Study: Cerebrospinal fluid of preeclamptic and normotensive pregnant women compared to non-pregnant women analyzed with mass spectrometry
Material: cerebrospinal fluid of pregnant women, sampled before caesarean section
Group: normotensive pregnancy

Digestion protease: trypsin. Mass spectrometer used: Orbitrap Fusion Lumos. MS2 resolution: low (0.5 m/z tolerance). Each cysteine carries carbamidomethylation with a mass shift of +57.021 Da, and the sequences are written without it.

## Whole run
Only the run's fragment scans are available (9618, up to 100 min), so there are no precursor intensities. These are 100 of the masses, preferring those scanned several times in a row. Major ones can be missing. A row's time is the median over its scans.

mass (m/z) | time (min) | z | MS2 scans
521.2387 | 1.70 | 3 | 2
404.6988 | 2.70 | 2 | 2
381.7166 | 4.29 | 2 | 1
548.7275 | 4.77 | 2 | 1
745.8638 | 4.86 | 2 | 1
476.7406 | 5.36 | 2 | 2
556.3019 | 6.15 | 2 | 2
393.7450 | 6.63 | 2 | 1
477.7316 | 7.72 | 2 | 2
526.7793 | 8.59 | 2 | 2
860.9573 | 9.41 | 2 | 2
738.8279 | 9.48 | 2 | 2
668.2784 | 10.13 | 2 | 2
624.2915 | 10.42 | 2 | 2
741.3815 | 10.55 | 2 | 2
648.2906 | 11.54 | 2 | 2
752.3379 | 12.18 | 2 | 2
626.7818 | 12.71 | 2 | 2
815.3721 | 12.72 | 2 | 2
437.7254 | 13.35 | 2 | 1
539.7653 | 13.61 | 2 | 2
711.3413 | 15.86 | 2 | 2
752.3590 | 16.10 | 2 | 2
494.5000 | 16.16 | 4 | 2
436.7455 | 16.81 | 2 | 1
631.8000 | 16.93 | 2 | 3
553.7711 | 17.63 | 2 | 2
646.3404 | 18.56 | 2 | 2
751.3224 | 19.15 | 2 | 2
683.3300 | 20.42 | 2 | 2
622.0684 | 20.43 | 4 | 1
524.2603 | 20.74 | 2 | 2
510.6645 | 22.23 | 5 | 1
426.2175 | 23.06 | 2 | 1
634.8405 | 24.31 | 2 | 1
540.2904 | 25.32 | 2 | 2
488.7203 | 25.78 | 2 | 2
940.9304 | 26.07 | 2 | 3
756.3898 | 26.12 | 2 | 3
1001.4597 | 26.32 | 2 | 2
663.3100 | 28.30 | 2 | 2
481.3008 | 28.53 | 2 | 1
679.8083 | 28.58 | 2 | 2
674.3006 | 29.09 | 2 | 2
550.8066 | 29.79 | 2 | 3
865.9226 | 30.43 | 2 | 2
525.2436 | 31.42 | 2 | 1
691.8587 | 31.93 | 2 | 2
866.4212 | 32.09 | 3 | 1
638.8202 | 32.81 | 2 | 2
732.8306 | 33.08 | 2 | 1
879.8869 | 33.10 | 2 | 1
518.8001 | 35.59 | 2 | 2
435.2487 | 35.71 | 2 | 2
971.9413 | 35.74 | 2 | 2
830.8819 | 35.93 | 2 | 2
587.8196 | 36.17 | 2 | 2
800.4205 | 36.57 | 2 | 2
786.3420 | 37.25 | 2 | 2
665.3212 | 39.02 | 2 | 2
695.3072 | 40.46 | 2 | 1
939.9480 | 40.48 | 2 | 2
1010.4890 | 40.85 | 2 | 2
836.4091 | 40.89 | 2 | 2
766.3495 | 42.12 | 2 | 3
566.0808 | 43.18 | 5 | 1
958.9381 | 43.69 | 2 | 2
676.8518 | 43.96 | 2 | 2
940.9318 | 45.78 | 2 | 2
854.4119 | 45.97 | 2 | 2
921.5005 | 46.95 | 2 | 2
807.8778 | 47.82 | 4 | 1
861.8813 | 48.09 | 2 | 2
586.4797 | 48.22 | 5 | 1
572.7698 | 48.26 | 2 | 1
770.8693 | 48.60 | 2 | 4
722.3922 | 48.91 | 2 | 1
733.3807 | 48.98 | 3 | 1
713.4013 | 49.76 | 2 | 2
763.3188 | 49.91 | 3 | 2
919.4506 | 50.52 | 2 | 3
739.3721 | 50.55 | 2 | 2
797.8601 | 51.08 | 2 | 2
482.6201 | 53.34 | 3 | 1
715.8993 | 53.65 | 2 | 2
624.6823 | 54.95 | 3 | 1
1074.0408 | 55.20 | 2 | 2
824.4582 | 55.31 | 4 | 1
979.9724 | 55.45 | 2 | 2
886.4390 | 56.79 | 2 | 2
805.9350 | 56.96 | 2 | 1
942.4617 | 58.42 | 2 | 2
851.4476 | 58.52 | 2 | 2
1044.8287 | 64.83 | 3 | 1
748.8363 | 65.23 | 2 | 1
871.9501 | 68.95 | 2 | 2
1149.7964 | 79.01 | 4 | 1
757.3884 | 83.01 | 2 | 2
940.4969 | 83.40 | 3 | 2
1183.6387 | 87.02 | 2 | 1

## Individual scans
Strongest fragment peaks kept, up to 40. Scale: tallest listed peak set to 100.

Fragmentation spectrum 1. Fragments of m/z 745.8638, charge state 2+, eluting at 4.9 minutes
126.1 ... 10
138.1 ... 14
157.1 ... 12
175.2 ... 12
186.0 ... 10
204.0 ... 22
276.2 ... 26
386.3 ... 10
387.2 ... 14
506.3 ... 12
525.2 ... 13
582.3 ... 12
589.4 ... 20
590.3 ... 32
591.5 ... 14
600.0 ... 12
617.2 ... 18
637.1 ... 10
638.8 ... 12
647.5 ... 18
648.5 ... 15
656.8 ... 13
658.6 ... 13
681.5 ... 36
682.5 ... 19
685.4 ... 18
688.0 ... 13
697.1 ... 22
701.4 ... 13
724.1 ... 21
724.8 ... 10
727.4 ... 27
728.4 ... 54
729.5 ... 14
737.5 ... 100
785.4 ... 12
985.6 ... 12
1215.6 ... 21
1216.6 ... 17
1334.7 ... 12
Putative peptide: RQQETAAAETETR
Chance of being right: 90%
Not ruled out: none
Protein: Neurosecretory protein VGF (VGF, O15240)
Peak annotations:
mz,ion
175.2,y1
276.2,y2
506.3,y4
1334.7,y12
785.4,b7
985.6,b9
1215.6,b11
157.1,y1-H2O
387.2,y3-H2O
617.2,y5-H2O
525.2,b4-NH3
1216.6,b11 isotope

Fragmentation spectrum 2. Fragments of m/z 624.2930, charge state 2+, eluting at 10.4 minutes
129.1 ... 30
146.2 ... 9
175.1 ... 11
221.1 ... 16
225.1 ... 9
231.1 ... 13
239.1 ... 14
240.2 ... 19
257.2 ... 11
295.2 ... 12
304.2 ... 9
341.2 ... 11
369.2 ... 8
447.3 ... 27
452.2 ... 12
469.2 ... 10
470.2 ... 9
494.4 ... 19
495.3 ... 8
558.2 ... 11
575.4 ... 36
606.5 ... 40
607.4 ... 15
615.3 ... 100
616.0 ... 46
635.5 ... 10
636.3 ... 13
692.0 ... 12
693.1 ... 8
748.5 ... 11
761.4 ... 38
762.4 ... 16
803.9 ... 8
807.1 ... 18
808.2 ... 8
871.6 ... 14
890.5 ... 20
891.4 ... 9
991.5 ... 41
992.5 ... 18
Putative peptide: QQTEWQSGQR
Chance of being right: 99%
Not ruled out: none
Protein: Apolipoprotein E (APOE, P02649)
Peak annotations:
mz,ion
175.1,y1
447.3,y4
575.4,y5
761.4,y6
890.5,y7
991.5,y8
257.2,b2
239.1,b2-H2O
240.2,b2-NH3
341.2,b3-NH3
469.2,b4-H2O
615.3,precursor-H2O²⁺
762.4,y6 isotope
891.4,y7 isotope
992.5,y8 isotope

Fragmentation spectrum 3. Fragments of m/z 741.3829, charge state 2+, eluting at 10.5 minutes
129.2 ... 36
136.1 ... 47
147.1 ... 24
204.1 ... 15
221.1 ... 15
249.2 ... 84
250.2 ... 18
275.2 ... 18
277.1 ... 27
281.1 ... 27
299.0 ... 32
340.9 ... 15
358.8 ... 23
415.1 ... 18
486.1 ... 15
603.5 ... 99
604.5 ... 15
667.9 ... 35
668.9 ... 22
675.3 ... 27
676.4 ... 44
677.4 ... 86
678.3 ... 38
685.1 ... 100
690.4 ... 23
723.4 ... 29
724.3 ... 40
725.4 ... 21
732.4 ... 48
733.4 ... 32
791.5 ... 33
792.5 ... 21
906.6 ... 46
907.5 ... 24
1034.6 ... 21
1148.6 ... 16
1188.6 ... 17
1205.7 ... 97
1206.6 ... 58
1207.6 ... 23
Putative peptide: IYGNQDTSSQLKK
Chance of being right: 99%
Not ruled out: none
Protein: Inter-alpha-trypsin inhibitor heavy chain H2 (ITIH2, P19823)
Peak annotations:
mz,ion
147.1,y1
275.2,y2
690.4,y6
791.5,y7
906.6,y8
1034.6,y9
1148.6,y10
1205.7,y11
685.1,y12²⁺
277.1,b2
129.2,y1-H2O
1188.6,y11-NH3
249.2,a2
603.5,y5 or y11²⁺
732.4,precursor-H2O²⁺
136.1,immonium Y
907.5,y8 isotope
1206.6,y11 isotope

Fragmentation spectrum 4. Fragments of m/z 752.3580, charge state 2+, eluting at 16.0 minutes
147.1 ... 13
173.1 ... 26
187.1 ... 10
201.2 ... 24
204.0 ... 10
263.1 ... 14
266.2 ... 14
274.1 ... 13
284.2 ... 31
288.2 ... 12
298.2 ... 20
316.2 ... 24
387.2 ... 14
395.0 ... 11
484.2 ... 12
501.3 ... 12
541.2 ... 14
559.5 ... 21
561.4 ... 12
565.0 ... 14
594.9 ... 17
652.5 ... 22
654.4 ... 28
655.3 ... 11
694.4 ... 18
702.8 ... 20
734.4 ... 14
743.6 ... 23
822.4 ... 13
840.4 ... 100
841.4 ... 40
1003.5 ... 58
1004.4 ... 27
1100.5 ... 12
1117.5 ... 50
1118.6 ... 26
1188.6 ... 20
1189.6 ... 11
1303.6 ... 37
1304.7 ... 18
Putative peptide: VTDANYGELQEHK
Chance of being right: 99%
Not ruled out: none
Protein: V-set and transmembrane domain-containing protein 2A (VSTM2A, Q8TAG5)
Peak annotations:
mz,ion
147.1,y1
284.2,y2
541.2,y4
654.4,y5
840.4,y7
1003.5,y8
1117.5,y9
559.5,y9²⁺
1188.6,y10
594.9,y10²⁺
1303.6,y11
652.5,y11²⁺
702.8,y12²⁺
201.2,b2
316.2,b3
387.2,b4
501.3,b5
266.2,y2-H2O
822.4,y7-H2O
1100.5,y9-NH3
298.2,b3-H2O
484.2,b5-NH3
173.1,a2
288.2,a3
743.6,precursor-H2O²⁺
655.3,y5 isotope
841.4,y7 isotope
1004.4,y8 isotope
1118.6,y9 isotope
1189.6,y10 isotope
1304.7,y11 isotope

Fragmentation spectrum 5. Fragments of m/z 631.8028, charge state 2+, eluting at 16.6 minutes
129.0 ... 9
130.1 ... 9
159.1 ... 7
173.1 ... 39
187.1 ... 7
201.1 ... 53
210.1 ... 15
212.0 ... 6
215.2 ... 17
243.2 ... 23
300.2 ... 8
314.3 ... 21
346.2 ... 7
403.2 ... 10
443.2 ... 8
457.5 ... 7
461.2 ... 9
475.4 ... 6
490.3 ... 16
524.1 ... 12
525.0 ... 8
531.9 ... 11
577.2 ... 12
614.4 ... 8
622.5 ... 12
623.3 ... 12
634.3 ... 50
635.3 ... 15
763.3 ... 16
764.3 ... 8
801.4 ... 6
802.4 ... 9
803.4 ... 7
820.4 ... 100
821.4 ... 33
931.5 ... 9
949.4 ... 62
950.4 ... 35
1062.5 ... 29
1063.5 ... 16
Putative peptide: SLLEGEGSSGGGGR
Chance of being right: 99%
Not ruled out: none
Protein: Keratin, type I cytoskeletal 10 (KRT10, P13645) (or a close relative), a common contaminant
Peak annotations:
mz,ion
346.2,y4
403.2,y5
490.3,y6
577.2,y7
634.3,y8
763.3,y9
820.4,y10
949.4,y11
475.4,y11²⁺
1062.5,y12
531.9,y12²⁺
201.1,b2
314.3,b3
443.2,b4
215.2,y2-NH3
802.4,y10-H2O
931.5,y11-H2O
173.1,a2
635.3,y8 isotope
764.3,y9 isotope
821.4,y10 isotope
950.4,y11 isotope
1063.5,y12 isotope

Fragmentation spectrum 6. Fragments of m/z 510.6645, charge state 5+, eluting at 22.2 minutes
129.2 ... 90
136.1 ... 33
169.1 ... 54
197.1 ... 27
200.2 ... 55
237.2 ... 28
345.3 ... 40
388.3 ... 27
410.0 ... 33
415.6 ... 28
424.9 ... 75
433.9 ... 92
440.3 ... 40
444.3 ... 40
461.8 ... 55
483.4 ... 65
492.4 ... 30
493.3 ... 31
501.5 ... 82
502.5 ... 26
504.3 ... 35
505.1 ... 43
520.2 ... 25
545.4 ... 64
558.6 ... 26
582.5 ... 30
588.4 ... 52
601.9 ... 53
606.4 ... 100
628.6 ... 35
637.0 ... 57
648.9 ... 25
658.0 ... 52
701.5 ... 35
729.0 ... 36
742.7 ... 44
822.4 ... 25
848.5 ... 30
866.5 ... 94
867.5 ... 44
Putative peptide: KPVDEYKDCHLAQVPSHTVVAR
Chance of being right: 99%
Not ruled out: none
Protein: Serotransferrin (TF, P02787)
Peak annotations:
mz,ion
345.3,y3
444.3,y4
545.4,y5
866.5,y8
433.9,y8²⁺
483.4,y9²⁺
742.7,y19³⁺
440.3,b4
637.0,b10²⁺
729.0,b12²⁺
136.1,immonium Y
867.5,y8 isotope

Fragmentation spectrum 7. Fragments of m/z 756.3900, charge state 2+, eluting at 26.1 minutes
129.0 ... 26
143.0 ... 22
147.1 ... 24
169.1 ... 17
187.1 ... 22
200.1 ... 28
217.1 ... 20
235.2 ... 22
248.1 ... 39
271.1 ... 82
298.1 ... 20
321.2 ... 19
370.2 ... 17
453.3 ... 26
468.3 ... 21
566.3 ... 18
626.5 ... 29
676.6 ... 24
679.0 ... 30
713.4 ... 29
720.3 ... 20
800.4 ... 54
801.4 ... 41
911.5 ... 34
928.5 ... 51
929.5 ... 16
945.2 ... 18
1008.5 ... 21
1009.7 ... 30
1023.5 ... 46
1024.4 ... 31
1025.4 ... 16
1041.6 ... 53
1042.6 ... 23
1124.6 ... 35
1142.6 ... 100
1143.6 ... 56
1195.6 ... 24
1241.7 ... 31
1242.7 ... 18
Putative peptide: AAQVTIQSSGTFSSK
Chance of being right: 99%
Not ruled out: none
Protein: Alpha-2-macroglobulin (A2M, P01023)
Peak annotations:
mz,ion
147.1,y1
321.2,y3
468.3,y4
626.5,y6
713.4,y7
800.4,y8
928.5,y9
1041.6,y10
1142.6,y11
1241.7,y12
143.0,b2
271.1,b3
370.2,b4
129.0,y1-H2O
217.1,y2-NH3
911.5,y9-NH3
676.6,y13-H2O²⁺
453.3,b5-H2O
566.3,b6-H2O
929.5,y9 isotope
1042.6,y10 isotope
1143.6,y11 isotope
1242.7,y12 isotope

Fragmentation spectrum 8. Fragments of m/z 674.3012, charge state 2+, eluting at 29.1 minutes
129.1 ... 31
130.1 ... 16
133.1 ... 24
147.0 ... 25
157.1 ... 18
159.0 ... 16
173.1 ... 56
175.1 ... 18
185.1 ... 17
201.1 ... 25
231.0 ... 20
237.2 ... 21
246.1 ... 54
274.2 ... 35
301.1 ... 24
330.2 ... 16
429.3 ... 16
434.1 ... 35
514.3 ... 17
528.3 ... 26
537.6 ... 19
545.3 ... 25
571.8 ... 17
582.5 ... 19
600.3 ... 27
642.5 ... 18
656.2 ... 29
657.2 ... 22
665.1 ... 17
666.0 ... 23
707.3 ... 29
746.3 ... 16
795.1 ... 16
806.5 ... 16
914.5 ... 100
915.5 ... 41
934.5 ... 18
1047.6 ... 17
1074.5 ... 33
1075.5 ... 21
Putative peptide: CLCPASNPLCR
Chance of being right: 99%
Not ruled out: none
Protein: EGF-containing fibulin-like extracellular matrix protein 2 (EFEMP2, O95967)
Peak annotations:
mz,ion
175.1,y1
545.3,y4
330.2,y5²⁺
746.3,y6
914.5,y8
1074.5,y9
274.2,b2
434.1,b3
157.1,y1-H2O
528.3,y4-NH3
133.1,a1
246.1,a2
915.5,y8 isotope
1075.5,y9 isotope

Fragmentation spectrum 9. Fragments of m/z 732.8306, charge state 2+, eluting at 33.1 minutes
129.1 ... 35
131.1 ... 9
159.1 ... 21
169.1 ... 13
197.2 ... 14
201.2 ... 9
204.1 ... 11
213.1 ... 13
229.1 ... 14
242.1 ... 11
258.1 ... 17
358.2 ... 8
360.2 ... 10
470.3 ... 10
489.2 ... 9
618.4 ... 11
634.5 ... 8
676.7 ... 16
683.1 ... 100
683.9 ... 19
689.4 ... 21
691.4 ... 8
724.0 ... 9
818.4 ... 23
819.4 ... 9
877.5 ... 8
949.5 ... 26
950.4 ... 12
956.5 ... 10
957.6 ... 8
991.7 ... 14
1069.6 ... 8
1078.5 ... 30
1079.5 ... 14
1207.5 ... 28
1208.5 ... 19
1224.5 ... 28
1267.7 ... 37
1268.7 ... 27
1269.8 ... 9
Putative peptide: SAVEEMEAEEAAAK
Chance of being right: 99%
Not ruled out: none
Protein: Dickkopf-related protein 3 (DKK3, Q9UBP4)
Peak annotations:
mz,ion
360.2,y4
489.2,y5
618.4,y6
689.4,y7
818.4,y8
949.5,y9
1078.5,y10
1207.5,y11
159.1,b2
258.1,b3
129.1,y1-H2O
201.2,y2-NH3
131.1,a2
724.0,precursor-H2O²⁺
819.4,y8 isotope
950.4,y9 isotope
1079.5,y10 isotope
1208.5,y11 isotope

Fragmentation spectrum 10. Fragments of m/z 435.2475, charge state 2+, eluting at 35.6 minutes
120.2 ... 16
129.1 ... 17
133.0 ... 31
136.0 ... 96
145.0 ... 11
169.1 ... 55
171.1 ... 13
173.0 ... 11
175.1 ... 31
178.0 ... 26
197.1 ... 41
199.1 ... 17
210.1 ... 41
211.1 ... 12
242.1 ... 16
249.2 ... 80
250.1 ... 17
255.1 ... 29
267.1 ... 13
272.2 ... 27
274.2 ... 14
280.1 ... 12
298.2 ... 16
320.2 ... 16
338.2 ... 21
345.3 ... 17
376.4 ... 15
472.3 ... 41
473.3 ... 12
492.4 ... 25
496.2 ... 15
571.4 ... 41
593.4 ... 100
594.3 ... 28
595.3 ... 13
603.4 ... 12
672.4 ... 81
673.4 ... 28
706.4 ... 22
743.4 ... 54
Putative peptide: YLTFAVR
Chance of being right: 99%
Not ruled out: none
Protein: Repulsive guidance molecule A (RGMA, Q96B86)
Peak annotations:
mz,ion
175.1,y1
274.2,y2
345.3,y3
492.4,y4
593.4,y5
706.4,y6
249.2,a2
120.2,immonium F
594.3,y5 isotope

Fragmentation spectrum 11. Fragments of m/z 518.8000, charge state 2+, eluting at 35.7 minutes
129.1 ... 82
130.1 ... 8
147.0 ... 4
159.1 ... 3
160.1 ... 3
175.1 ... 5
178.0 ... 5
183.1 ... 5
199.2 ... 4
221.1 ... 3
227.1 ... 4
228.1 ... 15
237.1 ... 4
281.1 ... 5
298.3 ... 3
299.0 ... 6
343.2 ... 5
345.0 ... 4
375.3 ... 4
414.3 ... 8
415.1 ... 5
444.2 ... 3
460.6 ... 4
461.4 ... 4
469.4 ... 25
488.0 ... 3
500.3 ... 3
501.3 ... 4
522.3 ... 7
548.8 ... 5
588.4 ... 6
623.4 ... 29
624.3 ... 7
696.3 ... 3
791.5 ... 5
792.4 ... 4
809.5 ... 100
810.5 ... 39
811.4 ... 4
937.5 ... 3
Putative peptide: VKWTFLSR
Chance of being right: 99%
Not ruled out: none
Protein: Brevican core protein (BCAN, Q96GW7)
Peak annotations:
mz,ion
175.1,y1
375.3,y3
522.3,y4
623.4,y5
809.5,y6
937.5,y7
469.4,y7²⁺
228.1,b2
414.3,b3
791.5,y6-H2O
159.1,immonium W
624.3,y5 isotope
810.5,y6 isotope

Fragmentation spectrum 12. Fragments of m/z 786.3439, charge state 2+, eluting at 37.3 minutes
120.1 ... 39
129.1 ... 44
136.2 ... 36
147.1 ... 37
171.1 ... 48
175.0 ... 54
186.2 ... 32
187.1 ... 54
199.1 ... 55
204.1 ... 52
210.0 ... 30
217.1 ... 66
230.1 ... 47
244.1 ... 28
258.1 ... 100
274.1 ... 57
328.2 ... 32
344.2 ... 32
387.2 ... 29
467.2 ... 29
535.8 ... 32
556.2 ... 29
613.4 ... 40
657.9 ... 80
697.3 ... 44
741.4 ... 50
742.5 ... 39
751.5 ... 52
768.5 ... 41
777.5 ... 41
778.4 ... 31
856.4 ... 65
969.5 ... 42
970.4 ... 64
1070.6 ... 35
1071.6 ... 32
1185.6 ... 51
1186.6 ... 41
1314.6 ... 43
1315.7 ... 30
Putative peptide: AWEDTLDKYCDR
Chance of being right: 99%
Not ruled out: none
Protein: Extracellular matrix protein 1 (ECM1, Q16610)
Peak annotations:
mz,ion
175.0,y1
613.4,y4
741.4,y5
856.4,y6
969.5,y7
1070.6,y8
535.8,y8²⁺
1185.6,y9
1314.6,y10
657.9,y10²⁺
258.1,b2
387.2,b3
230.1,a2
777.5,precursor-H2O²⁺
136.2,immonium Y
1186.6,y9 isotope
1315.7,y10 isotope

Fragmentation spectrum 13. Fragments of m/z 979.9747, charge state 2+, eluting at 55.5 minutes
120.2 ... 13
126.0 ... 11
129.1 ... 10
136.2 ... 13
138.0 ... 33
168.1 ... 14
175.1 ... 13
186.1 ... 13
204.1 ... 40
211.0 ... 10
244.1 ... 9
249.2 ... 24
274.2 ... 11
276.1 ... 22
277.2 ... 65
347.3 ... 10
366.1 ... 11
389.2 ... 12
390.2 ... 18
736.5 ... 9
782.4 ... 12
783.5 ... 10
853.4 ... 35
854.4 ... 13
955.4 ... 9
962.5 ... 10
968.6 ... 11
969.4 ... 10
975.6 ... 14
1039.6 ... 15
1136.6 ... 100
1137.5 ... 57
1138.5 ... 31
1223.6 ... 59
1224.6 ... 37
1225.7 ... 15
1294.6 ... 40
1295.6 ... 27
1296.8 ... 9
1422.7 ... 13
Putative peptide: LYIFQASPADAGQYVCR
Chance of being right: 99%
Not ruled out: none
Protein: Basement membrane-specific heparan sulfate proteoglycan core protein (HSPG2, P98160)
Peak annotations:
mz,ion
175.1,y1
782.4,y6
853.4,y7
968.6,y8
1039.6,y9
1136.6,y10
1223.6,y11
1294.6,y12
1422.7,y13
277.2,b2
390.2,b3
736.5,b6
249.2,a2
120.2,immonium F
136.2,immonium Y
854.4,y7 isotope
1137.5,y10 isotope
1224.6,y11 isotope
1295.6,y12 isotope

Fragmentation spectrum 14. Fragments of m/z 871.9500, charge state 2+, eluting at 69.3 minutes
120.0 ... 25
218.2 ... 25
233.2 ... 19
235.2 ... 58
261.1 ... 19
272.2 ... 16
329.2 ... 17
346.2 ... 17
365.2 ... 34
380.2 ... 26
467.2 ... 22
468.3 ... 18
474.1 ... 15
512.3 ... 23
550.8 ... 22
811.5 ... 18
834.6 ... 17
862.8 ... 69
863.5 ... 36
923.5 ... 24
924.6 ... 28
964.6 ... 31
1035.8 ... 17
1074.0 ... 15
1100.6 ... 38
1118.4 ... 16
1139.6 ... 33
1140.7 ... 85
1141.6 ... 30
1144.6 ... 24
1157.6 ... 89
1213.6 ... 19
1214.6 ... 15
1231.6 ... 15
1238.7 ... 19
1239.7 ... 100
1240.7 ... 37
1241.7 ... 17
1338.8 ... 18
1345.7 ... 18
Putative peptide: HPYFYAPELLFFAK
Chance of being right: 99%
Not ruled out: none
Protein: Albumin (ALB, P02768)
Peak annotations:
mz,ion
218.2,y2
365.2,y3
512.3,y4
964.6,y8
1035.8,y9
1345.7,y11
235.2,b2
1231.6,b10
380.2,b3-H2O
1100.6,b9-H2O
1213.6,b10-H2O
862.8,precursor-H2O²⁺
120.0,immonium F
1214.6,b10-H2O isotope

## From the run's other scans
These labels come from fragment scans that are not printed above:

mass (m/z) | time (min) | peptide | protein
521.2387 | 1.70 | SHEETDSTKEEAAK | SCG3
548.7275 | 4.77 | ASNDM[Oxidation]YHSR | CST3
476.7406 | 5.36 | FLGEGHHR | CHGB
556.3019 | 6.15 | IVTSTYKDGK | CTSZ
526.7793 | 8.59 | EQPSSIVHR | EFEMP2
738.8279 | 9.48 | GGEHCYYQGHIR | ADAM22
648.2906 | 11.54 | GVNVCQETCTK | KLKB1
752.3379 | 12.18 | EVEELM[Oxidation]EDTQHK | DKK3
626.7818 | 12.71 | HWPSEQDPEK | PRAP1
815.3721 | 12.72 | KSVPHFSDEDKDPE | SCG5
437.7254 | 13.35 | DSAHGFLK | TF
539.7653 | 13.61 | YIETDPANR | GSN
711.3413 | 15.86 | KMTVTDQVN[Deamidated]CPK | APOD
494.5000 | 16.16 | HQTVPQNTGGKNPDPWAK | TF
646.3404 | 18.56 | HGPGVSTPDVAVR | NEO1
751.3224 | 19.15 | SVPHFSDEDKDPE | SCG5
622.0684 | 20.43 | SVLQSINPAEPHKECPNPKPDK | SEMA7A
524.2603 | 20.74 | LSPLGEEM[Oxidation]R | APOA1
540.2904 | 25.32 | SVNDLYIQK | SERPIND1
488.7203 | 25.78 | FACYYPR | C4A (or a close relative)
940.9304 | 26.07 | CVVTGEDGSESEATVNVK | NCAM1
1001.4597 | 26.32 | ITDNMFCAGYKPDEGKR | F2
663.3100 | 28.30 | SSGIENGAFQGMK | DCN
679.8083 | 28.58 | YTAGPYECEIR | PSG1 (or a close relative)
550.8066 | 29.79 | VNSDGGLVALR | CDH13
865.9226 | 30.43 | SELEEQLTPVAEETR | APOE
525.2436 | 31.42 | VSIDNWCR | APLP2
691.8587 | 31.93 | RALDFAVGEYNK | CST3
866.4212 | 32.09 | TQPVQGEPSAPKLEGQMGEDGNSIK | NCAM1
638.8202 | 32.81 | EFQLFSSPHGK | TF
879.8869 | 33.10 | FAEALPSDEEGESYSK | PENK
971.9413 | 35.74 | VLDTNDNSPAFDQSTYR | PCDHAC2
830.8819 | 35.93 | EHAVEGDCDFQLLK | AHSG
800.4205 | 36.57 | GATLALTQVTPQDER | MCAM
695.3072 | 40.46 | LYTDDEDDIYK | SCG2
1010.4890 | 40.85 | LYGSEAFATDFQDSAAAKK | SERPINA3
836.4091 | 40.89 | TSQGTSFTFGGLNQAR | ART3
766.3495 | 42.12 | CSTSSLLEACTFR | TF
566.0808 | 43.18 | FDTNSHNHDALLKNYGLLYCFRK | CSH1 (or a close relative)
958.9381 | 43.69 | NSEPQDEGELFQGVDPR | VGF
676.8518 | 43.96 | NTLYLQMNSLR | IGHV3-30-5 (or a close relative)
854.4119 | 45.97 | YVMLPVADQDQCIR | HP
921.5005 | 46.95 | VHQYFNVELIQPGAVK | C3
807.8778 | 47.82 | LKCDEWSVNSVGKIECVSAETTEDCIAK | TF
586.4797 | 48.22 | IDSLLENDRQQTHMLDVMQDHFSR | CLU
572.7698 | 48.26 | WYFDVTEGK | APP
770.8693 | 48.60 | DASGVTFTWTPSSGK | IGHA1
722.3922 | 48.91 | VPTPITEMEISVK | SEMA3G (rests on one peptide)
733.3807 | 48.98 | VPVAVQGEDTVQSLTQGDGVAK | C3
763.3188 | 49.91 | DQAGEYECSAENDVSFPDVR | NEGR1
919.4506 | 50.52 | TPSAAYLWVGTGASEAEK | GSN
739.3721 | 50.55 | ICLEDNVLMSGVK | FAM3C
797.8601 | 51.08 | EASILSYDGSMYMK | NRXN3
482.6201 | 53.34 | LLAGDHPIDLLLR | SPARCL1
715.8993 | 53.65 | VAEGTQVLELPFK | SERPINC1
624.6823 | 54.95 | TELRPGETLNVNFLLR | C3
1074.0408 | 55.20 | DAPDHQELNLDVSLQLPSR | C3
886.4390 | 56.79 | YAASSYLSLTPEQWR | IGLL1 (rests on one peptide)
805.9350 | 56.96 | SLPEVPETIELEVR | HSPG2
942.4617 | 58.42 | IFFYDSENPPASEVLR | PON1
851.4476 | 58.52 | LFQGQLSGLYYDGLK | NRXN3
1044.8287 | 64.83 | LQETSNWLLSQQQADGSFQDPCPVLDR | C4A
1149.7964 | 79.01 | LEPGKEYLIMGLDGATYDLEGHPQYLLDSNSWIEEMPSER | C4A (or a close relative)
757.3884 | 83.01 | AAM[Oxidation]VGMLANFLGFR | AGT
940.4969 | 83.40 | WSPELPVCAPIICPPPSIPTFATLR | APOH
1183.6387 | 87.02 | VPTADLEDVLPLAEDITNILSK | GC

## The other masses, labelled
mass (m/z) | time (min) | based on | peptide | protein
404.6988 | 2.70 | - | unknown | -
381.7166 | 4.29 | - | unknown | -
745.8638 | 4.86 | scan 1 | RQQETAAAETETR | VGF
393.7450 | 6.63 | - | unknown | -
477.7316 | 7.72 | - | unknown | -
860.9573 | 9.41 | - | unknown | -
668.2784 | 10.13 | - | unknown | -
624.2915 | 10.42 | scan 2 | QQTEWQSGQR | APOE
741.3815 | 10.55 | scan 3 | IYGNQDTSSQLKK | ITIH2
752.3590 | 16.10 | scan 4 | VTDANYGELQEHK | VSTM2A
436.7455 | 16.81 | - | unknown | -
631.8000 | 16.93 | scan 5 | SLLEGEGSSGGGGR | KRT10 (or a close relative), a contaminant
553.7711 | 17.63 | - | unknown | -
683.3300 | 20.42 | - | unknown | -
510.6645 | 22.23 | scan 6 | KPVDEYKDCHLAQVPSHTVVAR | TF
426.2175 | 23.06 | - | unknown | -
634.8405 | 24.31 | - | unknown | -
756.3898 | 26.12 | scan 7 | AAQVTIQSSGTFSSK | A2M
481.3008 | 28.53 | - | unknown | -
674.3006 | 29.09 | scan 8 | CLCPASNPLCR | EFEMP2
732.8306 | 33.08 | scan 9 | SAVEEMEAEEAAAK | DKK3
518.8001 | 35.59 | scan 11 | VKWTFLSR | BCAN
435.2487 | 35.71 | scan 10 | YLTFAVR | RGMA
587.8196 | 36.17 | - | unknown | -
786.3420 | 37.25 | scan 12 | AWEDTLDKYCDR | ECM1
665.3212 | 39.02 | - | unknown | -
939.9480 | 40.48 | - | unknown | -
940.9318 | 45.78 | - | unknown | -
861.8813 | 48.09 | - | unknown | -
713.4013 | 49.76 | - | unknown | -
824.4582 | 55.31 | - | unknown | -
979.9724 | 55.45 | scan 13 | LYIFQASPADAGQYVCR | HSPG2
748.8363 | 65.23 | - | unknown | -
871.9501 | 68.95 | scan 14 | HPYFYAPELLFFAK | ALB

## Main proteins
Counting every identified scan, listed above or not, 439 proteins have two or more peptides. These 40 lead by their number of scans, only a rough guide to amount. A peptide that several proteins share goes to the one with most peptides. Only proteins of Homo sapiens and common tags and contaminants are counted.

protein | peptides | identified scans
Albumin (ALB, P02768) | 85 | 1179
Serotransferrin (TF, P02787) | 77 | 433
Complement C3 (C3, P01024) | 108 | 226
Prostaglandin-H2 D-isomerase (PTGDS, P41222) | 11 | 161
Cystatin-C (CST3, P01034) | 12 | 142
Alpha-2-macroglobulin (A2M, P01023) | 71 | 129
Alpha-1-antitrypsin (SERPINA1, P01009) | 37 | 121
Secretogranin-1 (CHGB, P05060) | 54 | 110
Complement C4-A (C4A, P0C0L4) | 71 | 106
Fibronectin (FN1, P02751) | 62 | 91
Immunoglobulin gamma-1 heavy chain (P0DOX5) | 23 | 90
Ceruloplasmin (CP, P00450) | 51 | 85
Gelsolin (GSN, P06396) | 39 | 79
Complement factor H (CFH, P08603) | 53 | 75
Apolipoprotein E (APOE, P02649) | 31 | 72
SPARC-like protein 1 (SPARCL1, Q14515) | 36 | 70
Contactin-1 (CNTN1, Q12860) | 47 | 64
Vitamin D-binding protein (GC, P02774) | 32 | 64
Clusterin (CLU, P10909) | 27 | 61
Immunoglobulin kappa light chain (P0DOX7) (or a close relative) | 11 | 61
Neural cell adhesion molecule L1-like protein (CHL1, O00533) | 36 | 59
Hemopexin (HPX, P02790) | 27 | 57
Neuronal cell adhesion molecule (NRCAM, Q92823) | 34 | 55
Autotaxin (ENPP2, Q13822) | 37 | 53
Plasminogen (PLG, P00747) | 35 | 49
Chromogranin-A (CHGA, P10645) | 25 | 46
Transthyretin (TTR, P02766) | 13 | 45
Alpha-2-HS-glycoprotein (AHSG, P02765) | 11 | 44
Neural cell adhesion molecule 1 (NCAM1, P13591) | 26 | 43
IgGFc-binding protein (FCGBP, Q9Y6R7) | 38 | 42
Apolipoprotein A-I (APOA1, P02647) | 24 | 42
Neurosecretory protein VGF (VGF, O15240) | 24 | 41
Pigment epithelium-derived factor (SERPINF1, P36955) | 24 | 41
Haptoglobin (HP, P00738) | 25 | 40
Calsyntenin-1 (CLSTN1, O94985) | 30 | 38
Immunoglobulin heavy constant gamma 2 (IGHG2, P01859) | 10 | 38
Secretogranin-3 (SCG3, Q8WXD2) | 21 | 37
Amyloid beta precursor like protein 1 (APLP1, P51693) | 22 | 36
Dickkopf-related protein 3 (DKK3, Q9UBP4) | 12 | 36
Protein kinase C-binding protein NELL2 (NELL2, Q99435) | 26 | 35